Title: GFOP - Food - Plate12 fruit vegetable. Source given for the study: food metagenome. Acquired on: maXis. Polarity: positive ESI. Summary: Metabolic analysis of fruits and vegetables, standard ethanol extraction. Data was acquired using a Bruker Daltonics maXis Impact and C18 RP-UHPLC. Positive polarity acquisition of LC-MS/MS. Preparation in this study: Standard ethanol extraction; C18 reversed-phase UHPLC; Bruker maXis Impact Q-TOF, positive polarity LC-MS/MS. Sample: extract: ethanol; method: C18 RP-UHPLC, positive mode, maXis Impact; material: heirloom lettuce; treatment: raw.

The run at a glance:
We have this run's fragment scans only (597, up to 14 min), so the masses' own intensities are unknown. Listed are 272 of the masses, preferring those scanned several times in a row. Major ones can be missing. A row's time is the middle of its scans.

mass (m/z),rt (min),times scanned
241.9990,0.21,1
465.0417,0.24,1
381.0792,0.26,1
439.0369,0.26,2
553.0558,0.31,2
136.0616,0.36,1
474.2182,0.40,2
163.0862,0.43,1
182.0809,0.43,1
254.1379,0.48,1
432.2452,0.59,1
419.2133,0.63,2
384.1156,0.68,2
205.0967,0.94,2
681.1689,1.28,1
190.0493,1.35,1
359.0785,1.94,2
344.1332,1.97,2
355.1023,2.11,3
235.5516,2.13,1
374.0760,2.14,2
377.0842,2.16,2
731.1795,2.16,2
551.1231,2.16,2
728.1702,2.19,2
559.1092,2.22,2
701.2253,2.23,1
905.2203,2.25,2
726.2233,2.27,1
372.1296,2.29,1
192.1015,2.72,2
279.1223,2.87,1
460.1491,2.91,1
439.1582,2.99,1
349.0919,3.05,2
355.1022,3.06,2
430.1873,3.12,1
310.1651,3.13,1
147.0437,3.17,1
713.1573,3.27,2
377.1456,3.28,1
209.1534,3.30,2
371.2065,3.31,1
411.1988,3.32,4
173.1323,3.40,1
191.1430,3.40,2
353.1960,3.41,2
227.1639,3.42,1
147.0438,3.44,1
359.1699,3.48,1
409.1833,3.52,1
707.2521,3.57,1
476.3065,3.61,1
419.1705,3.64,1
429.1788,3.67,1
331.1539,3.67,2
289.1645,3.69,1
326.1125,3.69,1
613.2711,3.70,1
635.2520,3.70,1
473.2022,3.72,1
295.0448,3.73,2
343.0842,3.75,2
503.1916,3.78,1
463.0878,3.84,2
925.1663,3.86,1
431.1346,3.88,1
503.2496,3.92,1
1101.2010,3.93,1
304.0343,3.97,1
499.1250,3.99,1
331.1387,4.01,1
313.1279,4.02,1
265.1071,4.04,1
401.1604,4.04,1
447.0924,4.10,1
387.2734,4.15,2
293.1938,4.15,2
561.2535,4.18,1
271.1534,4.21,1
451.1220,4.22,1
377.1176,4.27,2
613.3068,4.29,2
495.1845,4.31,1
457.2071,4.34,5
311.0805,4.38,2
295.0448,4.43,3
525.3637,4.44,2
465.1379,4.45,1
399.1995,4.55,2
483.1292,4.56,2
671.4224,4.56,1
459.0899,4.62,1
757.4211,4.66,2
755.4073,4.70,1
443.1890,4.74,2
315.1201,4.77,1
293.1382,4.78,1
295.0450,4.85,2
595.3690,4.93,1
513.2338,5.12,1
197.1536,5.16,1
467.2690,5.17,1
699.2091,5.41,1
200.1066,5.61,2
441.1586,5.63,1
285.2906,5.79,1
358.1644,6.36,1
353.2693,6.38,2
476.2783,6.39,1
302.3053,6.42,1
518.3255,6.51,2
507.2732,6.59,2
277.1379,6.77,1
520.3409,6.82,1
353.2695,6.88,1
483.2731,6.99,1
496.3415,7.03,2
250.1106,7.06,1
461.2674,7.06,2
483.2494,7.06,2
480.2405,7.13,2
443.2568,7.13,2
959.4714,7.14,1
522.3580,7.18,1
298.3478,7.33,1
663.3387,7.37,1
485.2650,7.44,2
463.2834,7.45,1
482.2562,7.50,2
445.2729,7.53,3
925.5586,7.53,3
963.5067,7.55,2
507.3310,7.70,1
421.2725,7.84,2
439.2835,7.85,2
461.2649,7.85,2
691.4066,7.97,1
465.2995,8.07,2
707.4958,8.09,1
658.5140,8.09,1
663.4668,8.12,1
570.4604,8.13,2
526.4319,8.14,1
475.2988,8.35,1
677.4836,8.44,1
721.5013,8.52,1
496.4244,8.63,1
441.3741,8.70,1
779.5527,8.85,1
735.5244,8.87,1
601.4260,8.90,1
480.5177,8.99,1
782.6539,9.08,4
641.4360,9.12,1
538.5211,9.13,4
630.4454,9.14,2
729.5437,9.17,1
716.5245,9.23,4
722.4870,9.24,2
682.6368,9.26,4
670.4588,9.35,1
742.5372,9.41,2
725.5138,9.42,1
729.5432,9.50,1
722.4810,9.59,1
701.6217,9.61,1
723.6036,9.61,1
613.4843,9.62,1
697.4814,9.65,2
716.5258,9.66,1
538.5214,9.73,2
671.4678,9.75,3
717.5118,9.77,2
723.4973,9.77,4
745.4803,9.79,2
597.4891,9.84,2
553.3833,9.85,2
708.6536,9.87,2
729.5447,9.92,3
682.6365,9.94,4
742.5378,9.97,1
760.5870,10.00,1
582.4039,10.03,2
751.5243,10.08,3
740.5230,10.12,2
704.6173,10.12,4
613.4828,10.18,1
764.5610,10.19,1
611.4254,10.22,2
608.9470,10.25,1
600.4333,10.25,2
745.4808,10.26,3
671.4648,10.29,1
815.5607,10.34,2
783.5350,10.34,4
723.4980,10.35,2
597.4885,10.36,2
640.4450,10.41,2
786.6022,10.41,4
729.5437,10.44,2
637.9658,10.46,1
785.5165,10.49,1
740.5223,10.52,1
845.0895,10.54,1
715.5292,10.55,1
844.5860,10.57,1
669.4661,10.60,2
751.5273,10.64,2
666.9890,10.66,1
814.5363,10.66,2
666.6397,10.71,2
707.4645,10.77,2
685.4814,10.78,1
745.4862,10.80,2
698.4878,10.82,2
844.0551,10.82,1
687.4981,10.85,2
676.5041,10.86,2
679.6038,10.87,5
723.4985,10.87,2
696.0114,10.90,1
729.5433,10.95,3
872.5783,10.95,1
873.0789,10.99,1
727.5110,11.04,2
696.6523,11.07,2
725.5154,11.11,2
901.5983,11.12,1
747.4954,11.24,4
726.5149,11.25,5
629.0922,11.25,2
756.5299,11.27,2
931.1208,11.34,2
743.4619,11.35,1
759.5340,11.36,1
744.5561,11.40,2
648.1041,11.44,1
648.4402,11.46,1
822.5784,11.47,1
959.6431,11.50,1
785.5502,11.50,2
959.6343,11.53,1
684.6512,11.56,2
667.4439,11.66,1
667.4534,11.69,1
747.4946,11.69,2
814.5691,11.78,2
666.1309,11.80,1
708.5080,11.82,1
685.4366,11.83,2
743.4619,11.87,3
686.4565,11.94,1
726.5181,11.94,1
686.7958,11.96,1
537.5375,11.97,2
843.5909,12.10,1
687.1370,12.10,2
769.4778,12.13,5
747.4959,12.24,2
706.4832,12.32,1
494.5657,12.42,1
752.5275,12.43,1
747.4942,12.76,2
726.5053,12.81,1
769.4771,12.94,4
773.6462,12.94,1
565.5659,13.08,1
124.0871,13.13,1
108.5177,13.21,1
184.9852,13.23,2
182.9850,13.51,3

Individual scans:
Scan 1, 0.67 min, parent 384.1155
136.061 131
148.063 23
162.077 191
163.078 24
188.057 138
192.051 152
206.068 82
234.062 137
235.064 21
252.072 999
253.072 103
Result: C14H17N5O8, seen as [M+H]+. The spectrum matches S-N6-succinyladenosine, O=C(O)CC(Nc1ncnc2c1ncn2C1OC(CO)C(O)C1O)C(=O)O (MSI level 2). Class: Nucleosides, nucleotides, and analogues > Purine nucleosides.
Assigned peaks: 188.057 C8H6N5O+ | 206.068 C8H8N5O2+

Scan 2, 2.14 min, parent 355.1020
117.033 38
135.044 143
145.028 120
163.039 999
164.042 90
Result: Putatively Chlorogenic Acid (C16H18O9, [M+H]+): OC1C(O)CC(O)(C(=O)O)CC1OC(=O)C=Cc1ccc(O)c(O)c1 The spectrum does not separate it from Cryptochlorogenic acid (O=C(C=Cc1ccc(O)c(O)c1)OC1C(O)CC(O)(C(=O)O)CC1O). Class: Organooxygen compounds.
Assigned peaks: 117.033 C8H5O+ | 135.044 C8H7O2+ | 145.028 C9H5O2+ | 163.039 C9H7O3+

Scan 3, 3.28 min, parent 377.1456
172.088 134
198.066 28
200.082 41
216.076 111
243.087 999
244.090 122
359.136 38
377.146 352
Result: Level 2: Riboflavin | C17H20N4O6 | [M+H]+ | c1(=O)[nH]c(=O)nc2n(CC(O)C(O)C(O)CO)c3cc(C)c(C)cc3nc1-2. Class: Pteridines and derivatives.
Assigned peaks: 172.088 C10H10N3+ | 198.066 C11H8N3O+ | 200.082 C11H10N3O+ | 359.136 C17H19N4O5+ (H2O lost) | 377.146 C17H21N4O6+ (precursor)

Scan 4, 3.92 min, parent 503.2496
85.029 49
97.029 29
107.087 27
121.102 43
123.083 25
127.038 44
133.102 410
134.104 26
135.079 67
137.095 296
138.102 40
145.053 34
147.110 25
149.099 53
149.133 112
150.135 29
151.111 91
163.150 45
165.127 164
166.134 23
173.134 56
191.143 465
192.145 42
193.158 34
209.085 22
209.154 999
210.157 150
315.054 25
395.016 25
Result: Tentatively CC1=C(C=CC(C)OC2OC(COC3OCC(O)C(O)C3O)C(O)C(O)C2O)C(C)(C)CC(=O)C1 or a related isomer (C24H38O11, [M+H]+). Class: Fatty Acyls.
Structure candidates for C24H38O11 [M+H]+, most likely first: CC1=C(C=CC(C)OC2OC(COC3OCC(O)C(O)C3O)C(O)C(O)C2O)C(C)(C)CC(=O)C1, p=0.25 | CC1=CC(=O)CC(C)(C)C1C=CC(C)OC1OC(COC2OC(CO)C(O)C2O)C(O)C(O)C1O, p=0.07 | CC1=C(C=CC(C)OC2OC(CO)C(O)C(O)C2OC2OCC(O)(CO)C2O)C(C)(C)CC(=O)C1, p=0.05 | 3-Oxo-alpha-ionol 9-[apiosyl-(1->6)-glucoside], CC1=CC(=O)CC(C)(C)C1C=CC(C)OC1OC(COC2OCC(O)(CO)C2O)C(O)C(O)C1O, p=0.03 | not listed, p=0.60
Assigned peaks: 85.029 C4H5O2+ | 121.102 C9H13+ | 127.038 C6H7O3+ | 133.102 C10H13+ | 135.079 C9H11O+ | 137.095 C9H13O+ | 149.133 C11H17+ | 151.111 C10H15O+ | 165.127 C11H17O+ | 191.143 C13H19O+ | 209.154 C13H21O2+

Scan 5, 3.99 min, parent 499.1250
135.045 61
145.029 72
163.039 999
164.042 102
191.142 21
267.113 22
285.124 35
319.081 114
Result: Level 2: Isochlorogenic acid A | C25H24O12 | [M+H-H2O]+ | O=C(C=Cc1ccc(O)c(O)c1)OC1CC(O)(C(=O)O)CC(OC(=O)C=Cc2ccc(O)c(O)c2)C1O The isomer Cynarin (O=C(C=Cc1ccc(O)c(O)c1)OC1CC(OC(=O)C=Cc2ccc(O)c(O)c2)(C(=O)O)CC(O)C1O) fits about as well. Class: Organooxygen compounds.
Assigned peaks: 135.045 C8H7O2+ | 145.029 C9H5O2+ | 163.039 C9H7O3+ | 319.081 C16H15O7+

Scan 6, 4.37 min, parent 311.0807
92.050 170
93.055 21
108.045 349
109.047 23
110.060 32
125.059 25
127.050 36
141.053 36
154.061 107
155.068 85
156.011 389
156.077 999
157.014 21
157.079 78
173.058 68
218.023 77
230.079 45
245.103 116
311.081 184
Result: [M+H]+ of C12H14N4O4S, probably Sulfadimethoxine, COc1cc(NS(=O)(=O)c2ccc(N)cc2)nc(OC)n1. Class: Benzene and substituted derivatives.
Structure candidates for C12H14N4O4S [M+H]+, most likely first: Sulfadimethoxine, COc1cc(NS(=O)(=O)c2ccc(N)cc2)nc(OC)n1, p=0.79 | sulphamoprine, COc1cc(OC)nc(NS(=O)(=O)c2ccc(N)cc2)n1, p=0.09 | Sulfadoxine, COc1ncnc(NS(=O)(=O)c2ccc(N)cc2)c1OC, p=0.05 | not listed, p=0.07
Assigned peaks: 92.050 C6H6N+ (*c1ccc(N)cc1) | 108.045 C6H6NO+ | 154.061 C6H8N3O2+ (*Nc1cc(OC)nc(OC)n1) | 156.011 C6H6NO2S+ (*S(=O)(=O)c1ccc(N)cc1) | 156.077 C6H10N3O2+ (*Nc1cc(OC)nc(OC)n1) | 218.023 C6H8N3O4S+ (*S(=O)(=O)Nc1cc(OC)nc(OC)n1) | 245.103 C12H13N4O2+ (H2O2S lost) | 311.081 C12H15N4O4S+ (precursor)

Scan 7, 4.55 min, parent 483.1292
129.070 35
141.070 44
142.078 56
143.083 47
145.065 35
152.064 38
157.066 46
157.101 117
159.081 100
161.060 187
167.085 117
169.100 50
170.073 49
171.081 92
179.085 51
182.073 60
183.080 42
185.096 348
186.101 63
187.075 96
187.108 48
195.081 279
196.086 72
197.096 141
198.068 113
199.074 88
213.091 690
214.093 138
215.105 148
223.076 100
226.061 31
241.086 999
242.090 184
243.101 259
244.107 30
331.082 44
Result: [M+H]+ of C25H22O10; probably lactucopicrin, C=C1C(=O)OC2C3C(COC(=O)C(=O)O)=CC(=O)C3=C(C)CC(OC(=O)Cc3ccc(O)cc3)C12 or a near isomer.
Structure candidates for C25H22O10 [M+H]+, most likely first: lactucopicrin, C=C1C(=O)OC2C3C(COC(=O)C(=O)O)=CC(=O)C3=C(C)CC(OC(=O)Cc3ccc(O)cc3)C12, p=0.48 | not listed, p=0.52
Assigned peaks: 141.070 C11H9+ | 157.066 C11H9O+ | 157.101 C12H13+ | 159.081 C11H11O+ | 161.060 C10H9O2+ | 167.085 C13H11+ | 169.100 C13H13+ | 171.081 C12H11O+ | 179.085 C14H11+ | 183.080 C13H11O+ | 185.096 C13H13O+ | 187.075 C12H11O2+ | 195.081 C14H11O+ | 197.096 C14H13O+ | 213.091 C14H13O2+ | 215.105 C14H15O2+ | 223.076 C15H11O2+ | 241.086 C15H13O3+ | 243.101 C15H15O3+ | 331.082 C17H15O7+

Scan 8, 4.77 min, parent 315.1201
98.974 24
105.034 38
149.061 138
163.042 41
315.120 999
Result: Tentatively Diethylene glycol dibenzoate, O=C(OCCOCCOC(=O)c1ccccc1)c1ccccc1 (C18H18O5, [M+H]+).
Structure candidates for C18H18O5 [M+H]+, most likely first: Diethylene glycol dibenzoate, O=C(OCCOCCOC(=O)c1ccccc1)c1ccccc1, p=0.52 | not listed, p=0.48
Assigned peaks: 105.034 C7H5O+ | 149.061 C9H9O2+ | 315.120 C18H19O5+ (precursor)

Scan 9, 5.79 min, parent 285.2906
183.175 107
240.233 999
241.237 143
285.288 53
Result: [M+H]+ of C17H36N2O; probably N-[3-(Dimethylamino)propyl]dodecanamide, CCCCCCCCCCCC(=O)NCCCN(C)C or a near isomer. Class: Fatty Acyls.
Assigned peaks: 183.175 C12H23O+ | 240.233 C15H30NO+ (C2H7N lost) | 285.288 C17H37N2O+ (precursor)

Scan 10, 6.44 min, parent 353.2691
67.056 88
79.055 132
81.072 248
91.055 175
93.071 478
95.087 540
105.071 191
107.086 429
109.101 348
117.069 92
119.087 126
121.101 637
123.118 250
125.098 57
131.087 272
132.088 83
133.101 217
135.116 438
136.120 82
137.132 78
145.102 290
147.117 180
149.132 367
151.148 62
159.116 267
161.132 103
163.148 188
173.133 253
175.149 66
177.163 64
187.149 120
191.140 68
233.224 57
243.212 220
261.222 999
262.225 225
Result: [M+H]+ of MG 18:3, C21H36O4.
Assigned peaks: 79.055 C6H7+ | 91.055 C7H7+ | 93.071 C7H9+ | 95.087 C7H11+ | 105.071 C8H9+ | 107.086 C8H11+ | 109.101 C8H13+ | 117.069 C9H9+ | 119.087 C9H11+ | 121.101 C9H13+ | 123.118 C9H15+ | 133.101 C10H13+ | 135.116 C10H15+ | 137.132 C10H17+ | 145.102 C11H13+ | 147.117 C11H15+ | 149.132 C11H17+ | 151.148 C11H19+ | 159.116 C12H15+ | 161.132 C12H17+ | 163.148 C12H19+ | 173.133 C13H17+ | 175.149 C13H19+ | 177.163 C13H21+ | 187.149 C14H19+ | 243.212 C18H27+ | 261.222 C18H29O+ (C3H8O3 lost)

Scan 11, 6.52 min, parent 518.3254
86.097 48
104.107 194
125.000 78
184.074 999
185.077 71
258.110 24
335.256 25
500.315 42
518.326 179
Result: lysophosphatidylcholine; LPC 18:3; C26H48NO7P; [M+H]+.
Assigned peaks: 86.097 C5H12N+ | 104.107 C5H14NO+ | 125.000 C2H6O4P+ | 184.074 C5H15NO4P+ | 500.315 C26H47NO6P+ (H2O lost) | 518.326 C26H49NO7P+ (precursor)

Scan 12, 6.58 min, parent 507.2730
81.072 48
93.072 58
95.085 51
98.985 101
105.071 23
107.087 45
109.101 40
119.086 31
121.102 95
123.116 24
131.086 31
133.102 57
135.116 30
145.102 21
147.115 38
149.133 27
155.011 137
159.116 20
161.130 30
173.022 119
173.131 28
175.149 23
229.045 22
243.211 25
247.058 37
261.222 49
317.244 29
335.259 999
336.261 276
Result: Likely the lipid LPG 18:3 (C24H43O9P, [M+H]+).
Assigned peaks: 95.085 C7H11+ | 98.985 H4O4P+ | 107.087 C8H11+ | 109.101 C8H13+ | 121.102 C9H13+ | 133.102 C10H13+ | 155.011 C3H8O5P+ | 173.022 C3H10O6P+ | 261.222 C18H29O+ | 335.259 C21H35O3+

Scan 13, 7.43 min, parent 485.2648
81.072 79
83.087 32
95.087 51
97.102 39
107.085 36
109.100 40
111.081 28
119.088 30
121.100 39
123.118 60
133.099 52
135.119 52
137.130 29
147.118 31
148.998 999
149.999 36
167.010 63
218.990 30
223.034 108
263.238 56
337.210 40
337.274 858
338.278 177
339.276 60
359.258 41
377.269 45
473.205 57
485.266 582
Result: Tentatively CCCCCC=CCC=CCCCCCCCC(=O)OCC(O)COP(=O)(O)OCC or a related isomer (C23H43O7P, [M+Na]+). Class: Glycerophospholipids.
Structure candidates for C23H43O7P [M+Na]+, most likely first: CCCCCC=CCC=CCCCCCCCC(=O)OCC(O)COP(=O)(O)OCC, p=0.35 | CCCCCC=CCC=CCCCCCCCC(=O)OCC(O)COP(=O)(OC)OC (in silico), p=0.07 | not listed, p=0.58
Assigned peaks: 95.087 C7H11+ | 109.100 C8H13+ | 123.118 C9H15+ | 148.998 C2H7NaO4P+ | 223.034 C5H13NaO6P+ | 263.238 C18H31O+ | 359.258 C21H36NaO3+ | 485.266 C23H43NaO7P+ (precursor)

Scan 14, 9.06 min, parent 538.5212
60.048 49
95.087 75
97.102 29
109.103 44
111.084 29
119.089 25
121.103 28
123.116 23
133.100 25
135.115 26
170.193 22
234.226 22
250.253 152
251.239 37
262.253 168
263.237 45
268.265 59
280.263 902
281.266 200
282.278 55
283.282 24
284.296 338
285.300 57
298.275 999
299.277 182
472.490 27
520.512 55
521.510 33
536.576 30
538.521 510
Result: Likely the lipid Cer 34:1;O2 (C34H67NO3, [M+H]+).
Assigned peaks: 109.103 C8H13+ | 250.253 C17H32N+ | 262.253 C18H32N+ | 263.237 C18H31O+ | 268.265 C17H34NO+ | 280.263 C18H34NO+ | 282.278 C18H36NO+ | 284.296 C18H38NO+ | 298.275 C18H36NO2+ | 520.512 C34H66NO2+ (H2O lost) | 538.521 C34H68NO3+ (precursor)

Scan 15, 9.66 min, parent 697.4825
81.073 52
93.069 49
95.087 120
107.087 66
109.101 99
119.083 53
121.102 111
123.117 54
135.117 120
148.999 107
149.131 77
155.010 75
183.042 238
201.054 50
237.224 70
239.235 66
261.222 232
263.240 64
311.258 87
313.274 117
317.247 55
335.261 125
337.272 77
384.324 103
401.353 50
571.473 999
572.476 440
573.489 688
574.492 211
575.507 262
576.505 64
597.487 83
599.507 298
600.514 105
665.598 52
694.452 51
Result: Tentatively CCC=CCC=CCC=CCCCCCCCC(=O)OC(COC(=O)CCCCCCCC=CCCCCCC)COP(=O)(O)OCC or a related isomer (C39H69O8P, [M+H]+). Class: Glycerophospholipids.
Structure candidates for C39H69O8P [M+H]+, most likely first: CCC=CCC=CCC=CCCCCCCCC(=O)OC(COC(=O)CCCCCCCC=CCCCCCC)COP(=O)(O)OCC, p=0.34 | CCC=CCC=CCC=CCCCCCCCCCC(=O)OC(COC(=O)CCCCCCCC=CCCCC)COP(=O)(O)OCC, p=0.06 | CCC=CCC=CCC=CCCCCCCCC(=O)OCC(COP(=O)(O)OCC)OC(=O)CCCCCCCC=CCCCCCC (in silico), p=0.04 | not listed, p=0.56
Assigned peaks: 93.069 C7H9+ | 95.087 C7H11+ | 109.101 C8H13+ | 121.102 C9H13+ | 123.117 C9H15+ | 135.117 C10H15+ | 148.999 C4H6O4P+ | 155.010 C3H8O5P+ | 183.042 C5H12O5P+ | 239.235 C16H31O+ | 261.222 C18H29O+ | 311.258 C19H35O3+ | 313.274 C19H37O3+ | 317.247 C21H33O2+ | 337.272 C21H37O3+ | 571.473 C37H63O4+ | 573.489 C37H65O4+ | 575.507 C37H67O4+ | 597.487 C39H65O4+ | 599.507 C39H67O4+ (H3PO4 lost)

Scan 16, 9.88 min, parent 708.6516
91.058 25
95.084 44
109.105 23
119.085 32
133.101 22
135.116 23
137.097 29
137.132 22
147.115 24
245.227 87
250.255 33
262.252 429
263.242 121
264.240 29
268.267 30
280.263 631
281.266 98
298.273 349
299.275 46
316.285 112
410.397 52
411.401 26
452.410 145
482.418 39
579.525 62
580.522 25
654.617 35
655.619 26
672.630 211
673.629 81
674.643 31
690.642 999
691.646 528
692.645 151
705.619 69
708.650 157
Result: Tentatively the lipid Cer 44:2;O4 (C44H85NO5, [M+H]+).
Assigned peaks: 245.227 C18H29+ | 262.252 C18H32N+ | 280.263 C18H34NO+ | 298.273 C18H36NO2+ | 316.285 C18H38NO3+ | 410.397 C26H52NO2+ | 452.410 C28H54NO3+ | 672.630 C44H82NO3+ (2 H2O lost) | 690.642 C44H84NO4+ (H2O lost) | 708.650 C44H86NO5+ (precursor)

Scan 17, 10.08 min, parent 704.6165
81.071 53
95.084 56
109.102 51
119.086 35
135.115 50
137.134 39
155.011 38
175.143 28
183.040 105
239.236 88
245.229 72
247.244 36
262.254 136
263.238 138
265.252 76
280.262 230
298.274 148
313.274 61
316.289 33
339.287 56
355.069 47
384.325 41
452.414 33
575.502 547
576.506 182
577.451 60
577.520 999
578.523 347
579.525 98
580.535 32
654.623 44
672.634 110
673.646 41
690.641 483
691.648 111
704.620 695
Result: Likely the lipid Cer 42:1;O4 (C42H83NO5, [M+Na]+). Another ion of the same compound would help confirm this.
Assigned peaks: 109.102 C8H13+ | 239.236 C16H31O+ | 245.229 C18H29+ | 262.254 C18H32N+ | 263.238 C18H31O+ | 298.274 C18H36NO2+ | 313.274 C19H37O3+ | 575.502 C35H68NaO4+ | 704.620 C42H83NNaO5+ (precursor)

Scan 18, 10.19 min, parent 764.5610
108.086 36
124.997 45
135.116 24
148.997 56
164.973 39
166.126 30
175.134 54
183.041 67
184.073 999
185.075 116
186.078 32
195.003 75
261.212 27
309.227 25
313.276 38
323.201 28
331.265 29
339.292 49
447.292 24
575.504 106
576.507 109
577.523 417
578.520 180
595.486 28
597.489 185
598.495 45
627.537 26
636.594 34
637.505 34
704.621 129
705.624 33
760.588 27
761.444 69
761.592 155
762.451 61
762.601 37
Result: [M+H]+ of PC O-36:6, C44H78NO7P (rule-based lipid annotation).
Assigned peaks: 175.134 C9H19O3+ | 183.041 C5H12O5P+ | 184.073 C5H15NO4P+ | 339.292 C21H39O3+ | 575.504 C37H67O4+ | 576.507 C33H71NO4P+

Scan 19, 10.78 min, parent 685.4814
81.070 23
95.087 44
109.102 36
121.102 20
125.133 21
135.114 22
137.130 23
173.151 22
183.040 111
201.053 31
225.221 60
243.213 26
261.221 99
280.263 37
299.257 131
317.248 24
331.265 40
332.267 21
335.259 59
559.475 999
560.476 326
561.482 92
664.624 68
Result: Tentatively CCC=CCC=CCC=CCCCCCCCC(=O)OC(COC(=O)CCCCCCCCCCCCCC)COP(=O)(O)OCC or a related isomer (C38H69O8P, [M+H]+). Class: Glycerophospholipids.
Assigned peaks: 95.087 C7H11+ | 225.221 C15H29O+ | 261.221 C18H29O+ | 299.257 C18H35O3+ | 335.259 C21H35O3+ | 559.475 C36H63O4+

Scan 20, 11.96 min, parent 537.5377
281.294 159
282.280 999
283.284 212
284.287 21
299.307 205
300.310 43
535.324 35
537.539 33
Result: Tentatively N-[2-(hexadecanoylamino)ethyl]hexadecanamide, CCCCCCCCCCCCCCCC(=O)NCCNC(=O)CCCCCCCCCCCCCCC or a related isomer (C34H68N2O2, [M+H]+). Class: Fatty Acyls.
Assigned peaks: 281.294 C18H37N2+ | 282.280 C18H36NO+ | 299.307 C18H39N2O+ | 537.539 C34H69N2O2+ (precursor)

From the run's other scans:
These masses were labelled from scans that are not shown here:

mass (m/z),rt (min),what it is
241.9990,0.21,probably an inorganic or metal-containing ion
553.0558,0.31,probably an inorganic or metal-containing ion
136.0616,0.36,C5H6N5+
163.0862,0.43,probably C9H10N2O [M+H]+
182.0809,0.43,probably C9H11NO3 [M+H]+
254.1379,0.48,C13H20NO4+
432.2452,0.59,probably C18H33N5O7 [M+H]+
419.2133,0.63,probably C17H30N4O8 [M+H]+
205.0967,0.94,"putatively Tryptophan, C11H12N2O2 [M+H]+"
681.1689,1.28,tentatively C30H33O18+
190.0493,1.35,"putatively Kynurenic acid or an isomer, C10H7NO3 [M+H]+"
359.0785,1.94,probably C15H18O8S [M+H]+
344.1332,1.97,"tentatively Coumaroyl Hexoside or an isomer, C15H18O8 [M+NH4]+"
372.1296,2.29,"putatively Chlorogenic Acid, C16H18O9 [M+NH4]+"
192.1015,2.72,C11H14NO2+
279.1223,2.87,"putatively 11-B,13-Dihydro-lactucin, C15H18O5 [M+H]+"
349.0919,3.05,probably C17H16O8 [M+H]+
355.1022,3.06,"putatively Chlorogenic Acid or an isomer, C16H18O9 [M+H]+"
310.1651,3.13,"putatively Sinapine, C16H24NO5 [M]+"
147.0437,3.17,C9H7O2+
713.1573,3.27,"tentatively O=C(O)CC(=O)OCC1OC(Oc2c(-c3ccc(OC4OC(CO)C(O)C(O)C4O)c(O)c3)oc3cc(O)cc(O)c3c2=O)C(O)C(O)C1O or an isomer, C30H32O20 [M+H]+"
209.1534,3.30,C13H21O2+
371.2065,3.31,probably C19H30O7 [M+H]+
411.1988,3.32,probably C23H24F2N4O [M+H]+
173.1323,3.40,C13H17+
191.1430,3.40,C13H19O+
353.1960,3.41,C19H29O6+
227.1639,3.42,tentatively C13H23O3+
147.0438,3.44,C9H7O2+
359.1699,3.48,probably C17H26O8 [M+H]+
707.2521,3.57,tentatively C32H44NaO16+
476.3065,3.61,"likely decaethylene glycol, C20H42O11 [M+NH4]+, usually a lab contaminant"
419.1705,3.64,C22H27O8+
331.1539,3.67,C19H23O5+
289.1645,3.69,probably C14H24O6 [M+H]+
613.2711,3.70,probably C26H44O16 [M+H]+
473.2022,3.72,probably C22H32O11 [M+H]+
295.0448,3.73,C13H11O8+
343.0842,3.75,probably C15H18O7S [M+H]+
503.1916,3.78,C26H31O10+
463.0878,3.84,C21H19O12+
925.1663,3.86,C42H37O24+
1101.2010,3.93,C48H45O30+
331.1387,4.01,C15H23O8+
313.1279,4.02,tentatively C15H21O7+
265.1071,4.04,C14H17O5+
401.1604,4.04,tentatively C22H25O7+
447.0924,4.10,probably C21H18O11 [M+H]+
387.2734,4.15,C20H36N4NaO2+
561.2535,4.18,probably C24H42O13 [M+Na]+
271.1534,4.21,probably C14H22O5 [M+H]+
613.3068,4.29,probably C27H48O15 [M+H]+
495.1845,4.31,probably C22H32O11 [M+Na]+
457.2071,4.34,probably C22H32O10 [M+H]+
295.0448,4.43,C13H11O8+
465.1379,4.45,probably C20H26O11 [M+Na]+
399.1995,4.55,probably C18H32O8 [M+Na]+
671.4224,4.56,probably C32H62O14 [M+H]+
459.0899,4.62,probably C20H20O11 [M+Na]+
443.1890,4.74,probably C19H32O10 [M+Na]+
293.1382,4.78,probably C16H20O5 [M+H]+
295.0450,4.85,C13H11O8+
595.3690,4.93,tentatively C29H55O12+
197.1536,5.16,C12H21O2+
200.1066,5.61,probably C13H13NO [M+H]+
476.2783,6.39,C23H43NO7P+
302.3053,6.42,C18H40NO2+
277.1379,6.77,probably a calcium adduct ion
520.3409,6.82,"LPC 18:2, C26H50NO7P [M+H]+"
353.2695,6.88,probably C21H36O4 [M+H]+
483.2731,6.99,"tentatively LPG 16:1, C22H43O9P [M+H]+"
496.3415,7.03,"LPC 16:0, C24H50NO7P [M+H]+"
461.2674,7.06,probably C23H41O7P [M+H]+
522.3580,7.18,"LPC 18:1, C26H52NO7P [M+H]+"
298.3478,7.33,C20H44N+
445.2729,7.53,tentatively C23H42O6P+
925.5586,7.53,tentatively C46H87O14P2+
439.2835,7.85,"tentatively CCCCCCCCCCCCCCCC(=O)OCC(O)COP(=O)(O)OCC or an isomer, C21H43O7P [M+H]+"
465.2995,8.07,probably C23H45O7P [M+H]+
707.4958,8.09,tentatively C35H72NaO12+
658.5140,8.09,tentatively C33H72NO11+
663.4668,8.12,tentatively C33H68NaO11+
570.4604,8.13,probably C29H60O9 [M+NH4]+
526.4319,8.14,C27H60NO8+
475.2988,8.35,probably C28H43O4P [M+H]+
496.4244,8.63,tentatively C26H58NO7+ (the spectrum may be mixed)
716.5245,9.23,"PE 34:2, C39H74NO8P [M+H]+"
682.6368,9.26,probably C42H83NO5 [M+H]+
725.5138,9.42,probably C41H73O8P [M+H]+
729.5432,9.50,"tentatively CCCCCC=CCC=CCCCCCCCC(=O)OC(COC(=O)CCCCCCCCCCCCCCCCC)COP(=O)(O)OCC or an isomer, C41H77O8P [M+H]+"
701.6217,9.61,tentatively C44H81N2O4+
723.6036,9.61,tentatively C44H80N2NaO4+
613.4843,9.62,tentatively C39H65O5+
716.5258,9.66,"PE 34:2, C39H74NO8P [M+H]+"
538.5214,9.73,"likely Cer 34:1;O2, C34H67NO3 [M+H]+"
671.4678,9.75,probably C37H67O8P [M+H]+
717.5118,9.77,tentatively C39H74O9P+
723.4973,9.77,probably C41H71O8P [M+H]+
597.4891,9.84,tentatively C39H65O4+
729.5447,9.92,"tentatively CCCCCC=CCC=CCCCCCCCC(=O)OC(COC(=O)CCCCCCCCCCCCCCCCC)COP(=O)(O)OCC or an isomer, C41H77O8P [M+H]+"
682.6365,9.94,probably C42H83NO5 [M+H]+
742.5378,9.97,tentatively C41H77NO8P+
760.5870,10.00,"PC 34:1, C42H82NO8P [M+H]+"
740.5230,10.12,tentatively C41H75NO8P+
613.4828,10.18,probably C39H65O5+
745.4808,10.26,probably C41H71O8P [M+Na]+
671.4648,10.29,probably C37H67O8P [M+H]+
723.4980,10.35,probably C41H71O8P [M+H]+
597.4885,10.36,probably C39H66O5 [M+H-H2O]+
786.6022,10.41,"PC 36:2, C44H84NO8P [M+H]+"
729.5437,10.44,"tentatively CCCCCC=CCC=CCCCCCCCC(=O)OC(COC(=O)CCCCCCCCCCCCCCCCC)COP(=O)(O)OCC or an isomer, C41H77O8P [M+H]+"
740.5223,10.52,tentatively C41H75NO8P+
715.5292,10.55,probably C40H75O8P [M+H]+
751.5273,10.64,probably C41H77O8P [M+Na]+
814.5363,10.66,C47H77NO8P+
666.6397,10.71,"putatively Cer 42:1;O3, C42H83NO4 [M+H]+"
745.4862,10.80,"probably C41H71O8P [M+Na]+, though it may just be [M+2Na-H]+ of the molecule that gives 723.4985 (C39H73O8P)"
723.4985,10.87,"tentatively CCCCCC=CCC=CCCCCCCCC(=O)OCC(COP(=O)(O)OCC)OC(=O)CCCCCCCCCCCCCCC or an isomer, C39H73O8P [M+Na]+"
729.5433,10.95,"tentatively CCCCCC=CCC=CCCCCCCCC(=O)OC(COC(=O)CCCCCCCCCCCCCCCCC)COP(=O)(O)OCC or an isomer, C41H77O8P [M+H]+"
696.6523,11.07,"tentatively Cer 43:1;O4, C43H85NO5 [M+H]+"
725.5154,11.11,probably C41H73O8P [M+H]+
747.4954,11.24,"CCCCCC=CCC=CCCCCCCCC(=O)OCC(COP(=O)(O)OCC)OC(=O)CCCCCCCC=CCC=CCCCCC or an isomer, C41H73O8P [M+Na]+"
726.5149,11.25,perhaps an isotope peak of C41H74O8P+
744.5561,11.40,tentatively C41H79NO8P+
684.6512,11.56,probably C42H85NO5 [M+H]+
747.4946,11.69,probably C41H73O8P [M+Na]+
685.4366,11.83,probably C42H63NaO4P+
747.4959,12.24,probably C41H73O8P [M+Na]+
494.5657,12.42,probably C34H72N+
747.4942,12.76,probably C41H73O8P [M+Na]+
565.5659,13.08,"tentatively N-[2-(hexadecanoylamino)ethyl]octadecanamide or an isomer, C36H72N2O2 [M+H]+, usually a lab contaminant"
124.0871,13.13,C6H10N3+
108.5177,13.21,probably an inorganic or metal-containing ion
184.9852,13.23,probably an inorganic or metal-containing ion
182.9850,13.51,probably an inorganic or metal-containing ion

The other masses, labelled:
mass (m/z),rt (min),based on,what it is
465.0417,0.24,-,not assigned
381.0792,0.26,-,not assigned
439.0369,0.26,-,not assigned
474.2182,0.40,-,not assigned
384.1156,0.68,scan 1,"putatively S-N6-succinyladenosine, C14H17N5O8 [M+H]+"
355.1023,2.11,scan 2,"putatively Chlorogenic Acid or an isomer, C16H18O9 [M+H]+"
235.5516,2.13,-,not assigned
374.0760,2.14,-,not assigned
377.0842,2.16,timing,probably [M+Na]+ of the molecule that gives 355.1023 (putatively Chlorogenic Acid or an isomer)
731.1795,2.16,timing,probably [2M+Na]+ of the molecule that gives 355.1023 (putatively Chlorogenic Acid or an isomer)
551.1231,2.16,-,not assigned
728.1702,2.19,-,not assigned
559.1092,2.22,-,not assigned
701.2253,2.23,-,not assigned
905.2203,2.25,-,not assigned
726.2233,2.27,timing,probably [2M+NH4]+ of the molecule that gives 372.1296 (putatively Chlorogenic Acid)
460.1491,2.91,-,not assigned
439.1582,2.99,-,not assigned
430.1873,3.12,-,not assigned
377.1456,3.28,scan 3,"putatively Riboflavin, C17H20N4O6 [M+H]+"
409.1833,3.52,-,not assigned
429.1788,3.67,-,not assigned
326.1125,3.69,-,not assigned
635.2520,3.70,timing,probably [M+Na]+ of the molecule that gives 613.2711 (C26H44O16)
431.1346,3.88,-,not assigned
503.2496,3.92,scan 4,"tentatively CC1=C(C=CC(C)OC2OC(COC3OCC(O)C(O)C3O)C(O)C(O)C2O)C(C)(C)CC(=O)C1 or an isomer, C24H38O11 [M+H]+"
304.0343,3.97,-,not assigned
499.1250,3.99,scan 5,"putatively Isochlorogenic acid A or an isomer, C25H24O12 [M+H-H2O]+"
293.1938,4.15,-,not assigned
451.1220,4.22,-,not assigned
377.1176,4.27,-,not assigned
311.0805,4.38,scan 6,"likely Sulfadimethoxine, C12H14N4O4S [M+H]+, often an added standard"
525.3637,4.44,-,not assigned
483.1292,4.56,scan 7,"likely lactucopicrin or an isomer, C25H22O10 [M+H]+"
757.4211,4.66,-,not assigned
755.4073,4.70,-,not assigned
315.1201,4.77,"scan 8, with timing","tentatively Diethylene glycol dibenzoate, C18H18O5 [M+H]+, usually a lab contaminant, though it may just be [M+Na]+ of the molecule that gives 293.1382 (C16H20O5)"
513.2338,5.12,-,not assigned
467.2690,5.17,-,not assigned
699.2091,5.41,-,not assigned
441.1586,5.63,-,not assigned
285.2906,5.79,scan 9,"likely N-[3-(Dimethylamino)propyl]dodecanamide or an isomer, C17H36N2O [M+H]+, usually a lab contaminant"
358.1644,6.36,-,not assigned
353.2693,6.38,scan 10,"MG 18:3, C21H36O4 [M+H]+"
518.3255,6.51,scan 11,"LPC 18:3, C26H48NO7P [M+H]+"
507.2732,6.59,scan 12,"likely LPG 18:3, C24H43O9P [M+H]+"
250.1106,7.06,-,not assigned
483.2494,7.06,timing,probably [M+Na]+ of the molecule that gives 461.2674 (C23H41O7P)
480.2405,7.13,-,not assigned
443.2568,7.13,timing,probably [M+H-H2O]+ of the molecule that gives 461.2674 (C23H41O7P)
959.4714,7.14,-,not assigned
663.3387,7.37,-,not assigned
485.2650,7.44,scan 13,"tentatively CCCCCC=CCC=CCCCCCCCC(=O)OCC(O)COP(=O)(O)OCC or an isomer, C23H43O7P [M+Na]+"
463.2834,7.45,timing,probably [M+H]+ of the molecule that gives 485.2650 (tentatively CCCCCC=CCC=CCCCCCCCC(=O)OCC(O)COP(=O)(O)OCC or an isomer)
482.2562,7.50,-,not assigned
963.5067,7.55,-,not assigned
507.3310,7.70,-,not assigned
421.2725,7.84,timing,probably [M+H-H2O]+ of the molecule that gives 439.2835 (tentatively CCCCCCCCCCCCCCCC(=O)OCC(O)COP(=O)(O)OCC or an isomer)
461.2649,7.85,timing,probably [M+Na]+ of the molecule that gives 439.2835 (tentatively CCCCCCCCCCCCCCCC(=O)OCC(O)COP(=O)(O)OCC or an isomer)
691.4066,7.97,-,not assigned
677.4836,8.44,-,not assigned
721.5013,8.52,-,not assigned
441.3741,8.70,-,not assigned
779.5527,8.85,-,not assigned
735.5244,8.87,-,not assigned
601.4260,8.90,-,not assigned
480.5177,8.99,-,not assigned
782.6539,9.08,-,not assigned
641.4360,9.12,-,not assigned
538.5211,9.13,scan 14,"likely Cer 34:1;O2, C34H67NO3 [M+H]+"
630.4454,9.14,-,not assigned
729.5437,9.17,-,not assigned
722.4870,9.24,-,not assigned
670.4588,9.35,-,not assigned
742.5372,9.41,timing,probably [M+NH4]+ of the molecule that gives 725.5138 (C41H73O8P)
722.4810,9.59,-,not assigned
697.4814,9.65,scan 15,"tentatively CCC=CCC=CCC=CCCCCCCCC(=O)OC(COC(=O)CCCCCCCC=CCCCCCC)COP(=O)(O)OCC or an isomer, C39H69O8P [M+H]+"
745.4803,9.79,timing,probably [M+Na]+ of the molecule that gives 723.4973 (C41H71O8P)
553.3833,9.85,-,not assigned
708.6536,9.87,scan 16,"tentatively Cer 44:2;O4, C44H85NO5 [M+H]+"
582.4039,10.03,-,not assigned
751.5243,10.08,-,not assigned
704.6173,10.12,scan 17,"likely Cer 42:1;O4, C42H83NO5 [M+Na]+"
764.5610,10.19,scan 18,"PC O-36:6, C44H78NO7P [M+H]+"
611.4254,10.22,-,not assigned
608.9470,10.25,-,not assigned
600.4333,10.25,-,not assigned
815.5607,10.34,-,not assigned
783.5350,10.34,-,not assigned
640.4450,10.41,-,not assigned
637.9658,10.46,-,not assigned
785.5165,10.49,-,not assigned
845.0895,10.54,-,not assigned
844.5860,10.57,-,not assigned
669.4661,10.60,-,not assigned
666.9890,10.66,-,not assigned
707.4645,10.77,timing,probably [M+Na]+ of the molecule that gives 685.4814 (C38H69O8P)
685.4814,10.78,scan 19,"tentatively CCC=CCC=CCC=CCCCCCCCC(=O)OC(COC(=O)CCCCCCCCCCCCCC)COP(=O)(O)OCC or an isomer, C38H69O8P [M+H]+"
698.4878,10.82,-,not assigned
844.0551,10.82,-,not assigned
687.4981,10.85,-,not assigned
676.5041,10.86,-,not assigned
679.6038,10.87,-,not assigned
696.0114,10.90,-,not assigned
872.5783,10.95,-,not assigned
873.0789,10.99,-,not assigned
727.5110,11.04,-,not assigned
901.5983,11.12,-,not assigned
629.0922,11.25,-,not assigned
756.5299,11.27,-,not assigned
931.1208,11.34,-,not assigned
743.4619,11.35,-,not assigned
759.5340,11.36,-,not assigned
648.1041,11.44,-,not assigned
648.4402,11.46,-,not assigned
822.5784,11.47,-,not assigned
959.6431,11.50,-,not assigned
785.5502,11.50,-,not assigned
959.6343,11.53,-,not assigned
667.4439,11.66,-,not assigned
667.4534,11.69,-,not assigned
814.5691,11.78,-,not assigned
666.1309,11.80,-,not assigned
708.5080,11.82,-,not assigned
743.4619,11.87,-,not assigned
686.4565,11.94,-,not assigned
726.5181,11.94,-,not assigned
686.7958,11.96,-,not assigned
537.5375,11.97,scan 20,"tentatively N-[2-(hexadecanoylamino)ethyl]hexadecanamide or an isomer, C34H68N2O2 [M+H]+, usually a lab contaminant"
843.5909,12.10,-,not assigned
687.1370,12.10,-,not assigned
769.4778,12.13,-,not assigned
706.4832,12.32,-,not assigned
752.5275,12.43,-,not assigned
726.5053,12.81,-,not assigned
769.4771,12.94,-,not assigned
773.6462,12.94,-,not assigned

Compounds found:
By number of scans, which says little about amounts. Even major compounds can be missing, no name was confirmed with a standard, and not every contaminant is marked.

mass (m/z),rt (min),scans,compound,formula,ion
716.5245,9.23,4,PE 34:2,C39H74NO8P,[M+H]+
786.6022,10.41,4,PC 36:2,C44H84NO8P,[M+H]+
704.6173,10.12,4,likely Cer 42:1;O4,C42H83NO5,[M+Na]+
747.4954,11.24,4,CCCCCC=CCC=CCCCCCCCC(=O)OCC(COP(=O)(O)OCC)OC(=O)CCCCCCCC=CCC=CCCCCC or an isomer,C41H73O8P,[M+Na]+
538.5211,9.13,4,likely Cer 34:1;O2,C34H67NO3,[M+H]+
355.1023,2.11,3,putatively Chlorogenic Acid or an isomer,C16H18O9,[M+H]+
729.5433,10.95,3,tentatively CCCCCC=CCC=CCCCCCCCC(=O)OC(COC(=O)CCCCCCCCCCCCCCCCC)COP(=O)(O)OCC or an isomer,C41H77O8P,[M+H]+
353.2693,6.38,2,MG 18:3,C21H36O4,[M+H]+
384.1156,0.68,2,putatively S-N6-succinyladenosine,C14H17N5O8,[M+H]+
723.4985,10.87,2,tentatively CCCCCC=CCC=CCCCCCCCC(=O)OCC(COP(=O)(O)OCC)OC(=O)CCCCCCCCCCCCCCC or an isomer,C39H73O8P,[M+Na]+
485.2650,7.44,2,tentatively CCCCCC=CCC=CCCCCCCCC(=O)OCC(O)COP(=O)(O)OCC or an isomer,C23H43O7P,[M+Na]+
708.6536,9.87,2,tentatively Cer 44:2;O4,C44H85NO5,[M+H]+
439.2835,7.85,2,tentatively CCCCCCCCCCCCCCCC(=O)OCC(O)COP(=O)(O)OCC or an isomer,C21H43O7P,[M+H]+
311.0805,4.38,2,"likely Sulfadimethoxine, often an added standard",C12H14N4O4S,[M+H]+
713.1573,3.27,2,tentatively O=C(O)CC(=O)OCC1OC(Oc2c(-c3ccc(OC4OC(CO)C(O)C(O)C4O)c(O)c3)oc3cc(O)cc(O)c3c2=O)C(O)C(O)C1O or an isomer,C30H32O20,[M+H]+
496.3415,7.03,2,LPC 16:0,C24H50NO7P,[M+H]+
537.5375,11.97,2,"tentatively N-[2-(hexadecanoylamino)ethyl]hexadecanamide or an isomer, usually a lab contaminant",C34H68N2O2,[M+H]+
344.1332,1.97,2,tentatively Coumaroyl Hexoside or an isomer,C15H18O8,[M+NH4]+
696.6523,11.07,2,tentatively Cer 43:1;O4,C43H85NO5,[M+H]+
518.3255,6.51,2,LPC 18:3,C26H48NO7P,[M+H]+
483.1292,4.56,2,likely lactucopicrin or an isomer,C25H22O10,[M+H]+
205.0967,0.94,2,putatively Tryptophan,C11H12N2O2,[M+H]+
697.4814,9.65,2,tentatively CCC=CCC=CCC=CCCCCCCCC(=O)OC(COC(=O)CCCCCCCC=CCCCCCC)COP(=O)(O)OCC or an isomer,C39H69O8P,[M+H]+
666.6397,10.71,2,putatively Cer 42:1;O3,C42H83NO4,[M+H]+
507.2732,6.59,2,likely LPG 18:3,C24H43O9P,[M+H]+
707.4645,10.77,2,tentatively CCC=CCC=CCC=CCCCCCCCC(=O)OC(COC(=O)CCCCCCCCCCCCCC)COP(=O)(O)OCC or an isomer,C38H69O8P,probably [M+Na]+
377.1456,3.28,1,putatively Riboflavin,C17H20N4O6,[M+H]+
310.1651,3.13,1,putatively Sinapine,C16H24NO5,[M]+
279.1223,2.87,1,"putatively 11-B,13-Dihydro-lactucin",C15H18O5,[M+H]+
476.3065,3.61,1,"likely decaethylene glycol, usually a lab contaminant",C20H42O11,[M+NH4]+
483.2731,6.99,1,tentatively LPG 16:1,C22H43O9P,[M+H]+
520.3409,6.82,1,LPC 18:2,C26H50NO7P,[M+H]+
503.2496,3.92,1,tentatively CC1=C(C=CC(C)OC2OC(COC3OCC(O)C(O)C3O)C(O)C(O)C2O)C(C)(C)CC(=O)C1 or an isomer,C24H38O11,[M+H]+
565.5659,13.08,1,"tentatively N-[2-(hexadecanoylamino)ethyl]octadecanamide or an isomer, usually a lab contaminant",C36H72N2O2,[M+H]+
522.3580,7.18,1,LPC 18:1,C26H52NO7P,[M+H]+
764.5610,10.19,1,PC O-36:6,C44H78NO7P,[M+H]+
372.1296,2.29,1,putatively Chlorogenic Acid,C16H18O9,[M+NH4]+
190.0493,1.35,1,putatively Kynurenic acid or an isomer,C10H7NO3,[M+H]+
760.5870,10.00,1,PC 34:1,C42H82NO8P,[M+H]+
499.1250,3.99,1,putatively Isochlorogenic acid A or an isomer,C25H24O12,[M+H-H2O]+
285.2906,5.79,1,"likely N-[3-(Dimethylamino)propyl]dodecanamide or an isomer, usually a lab contaminant",C17H36N2O,[M+H]+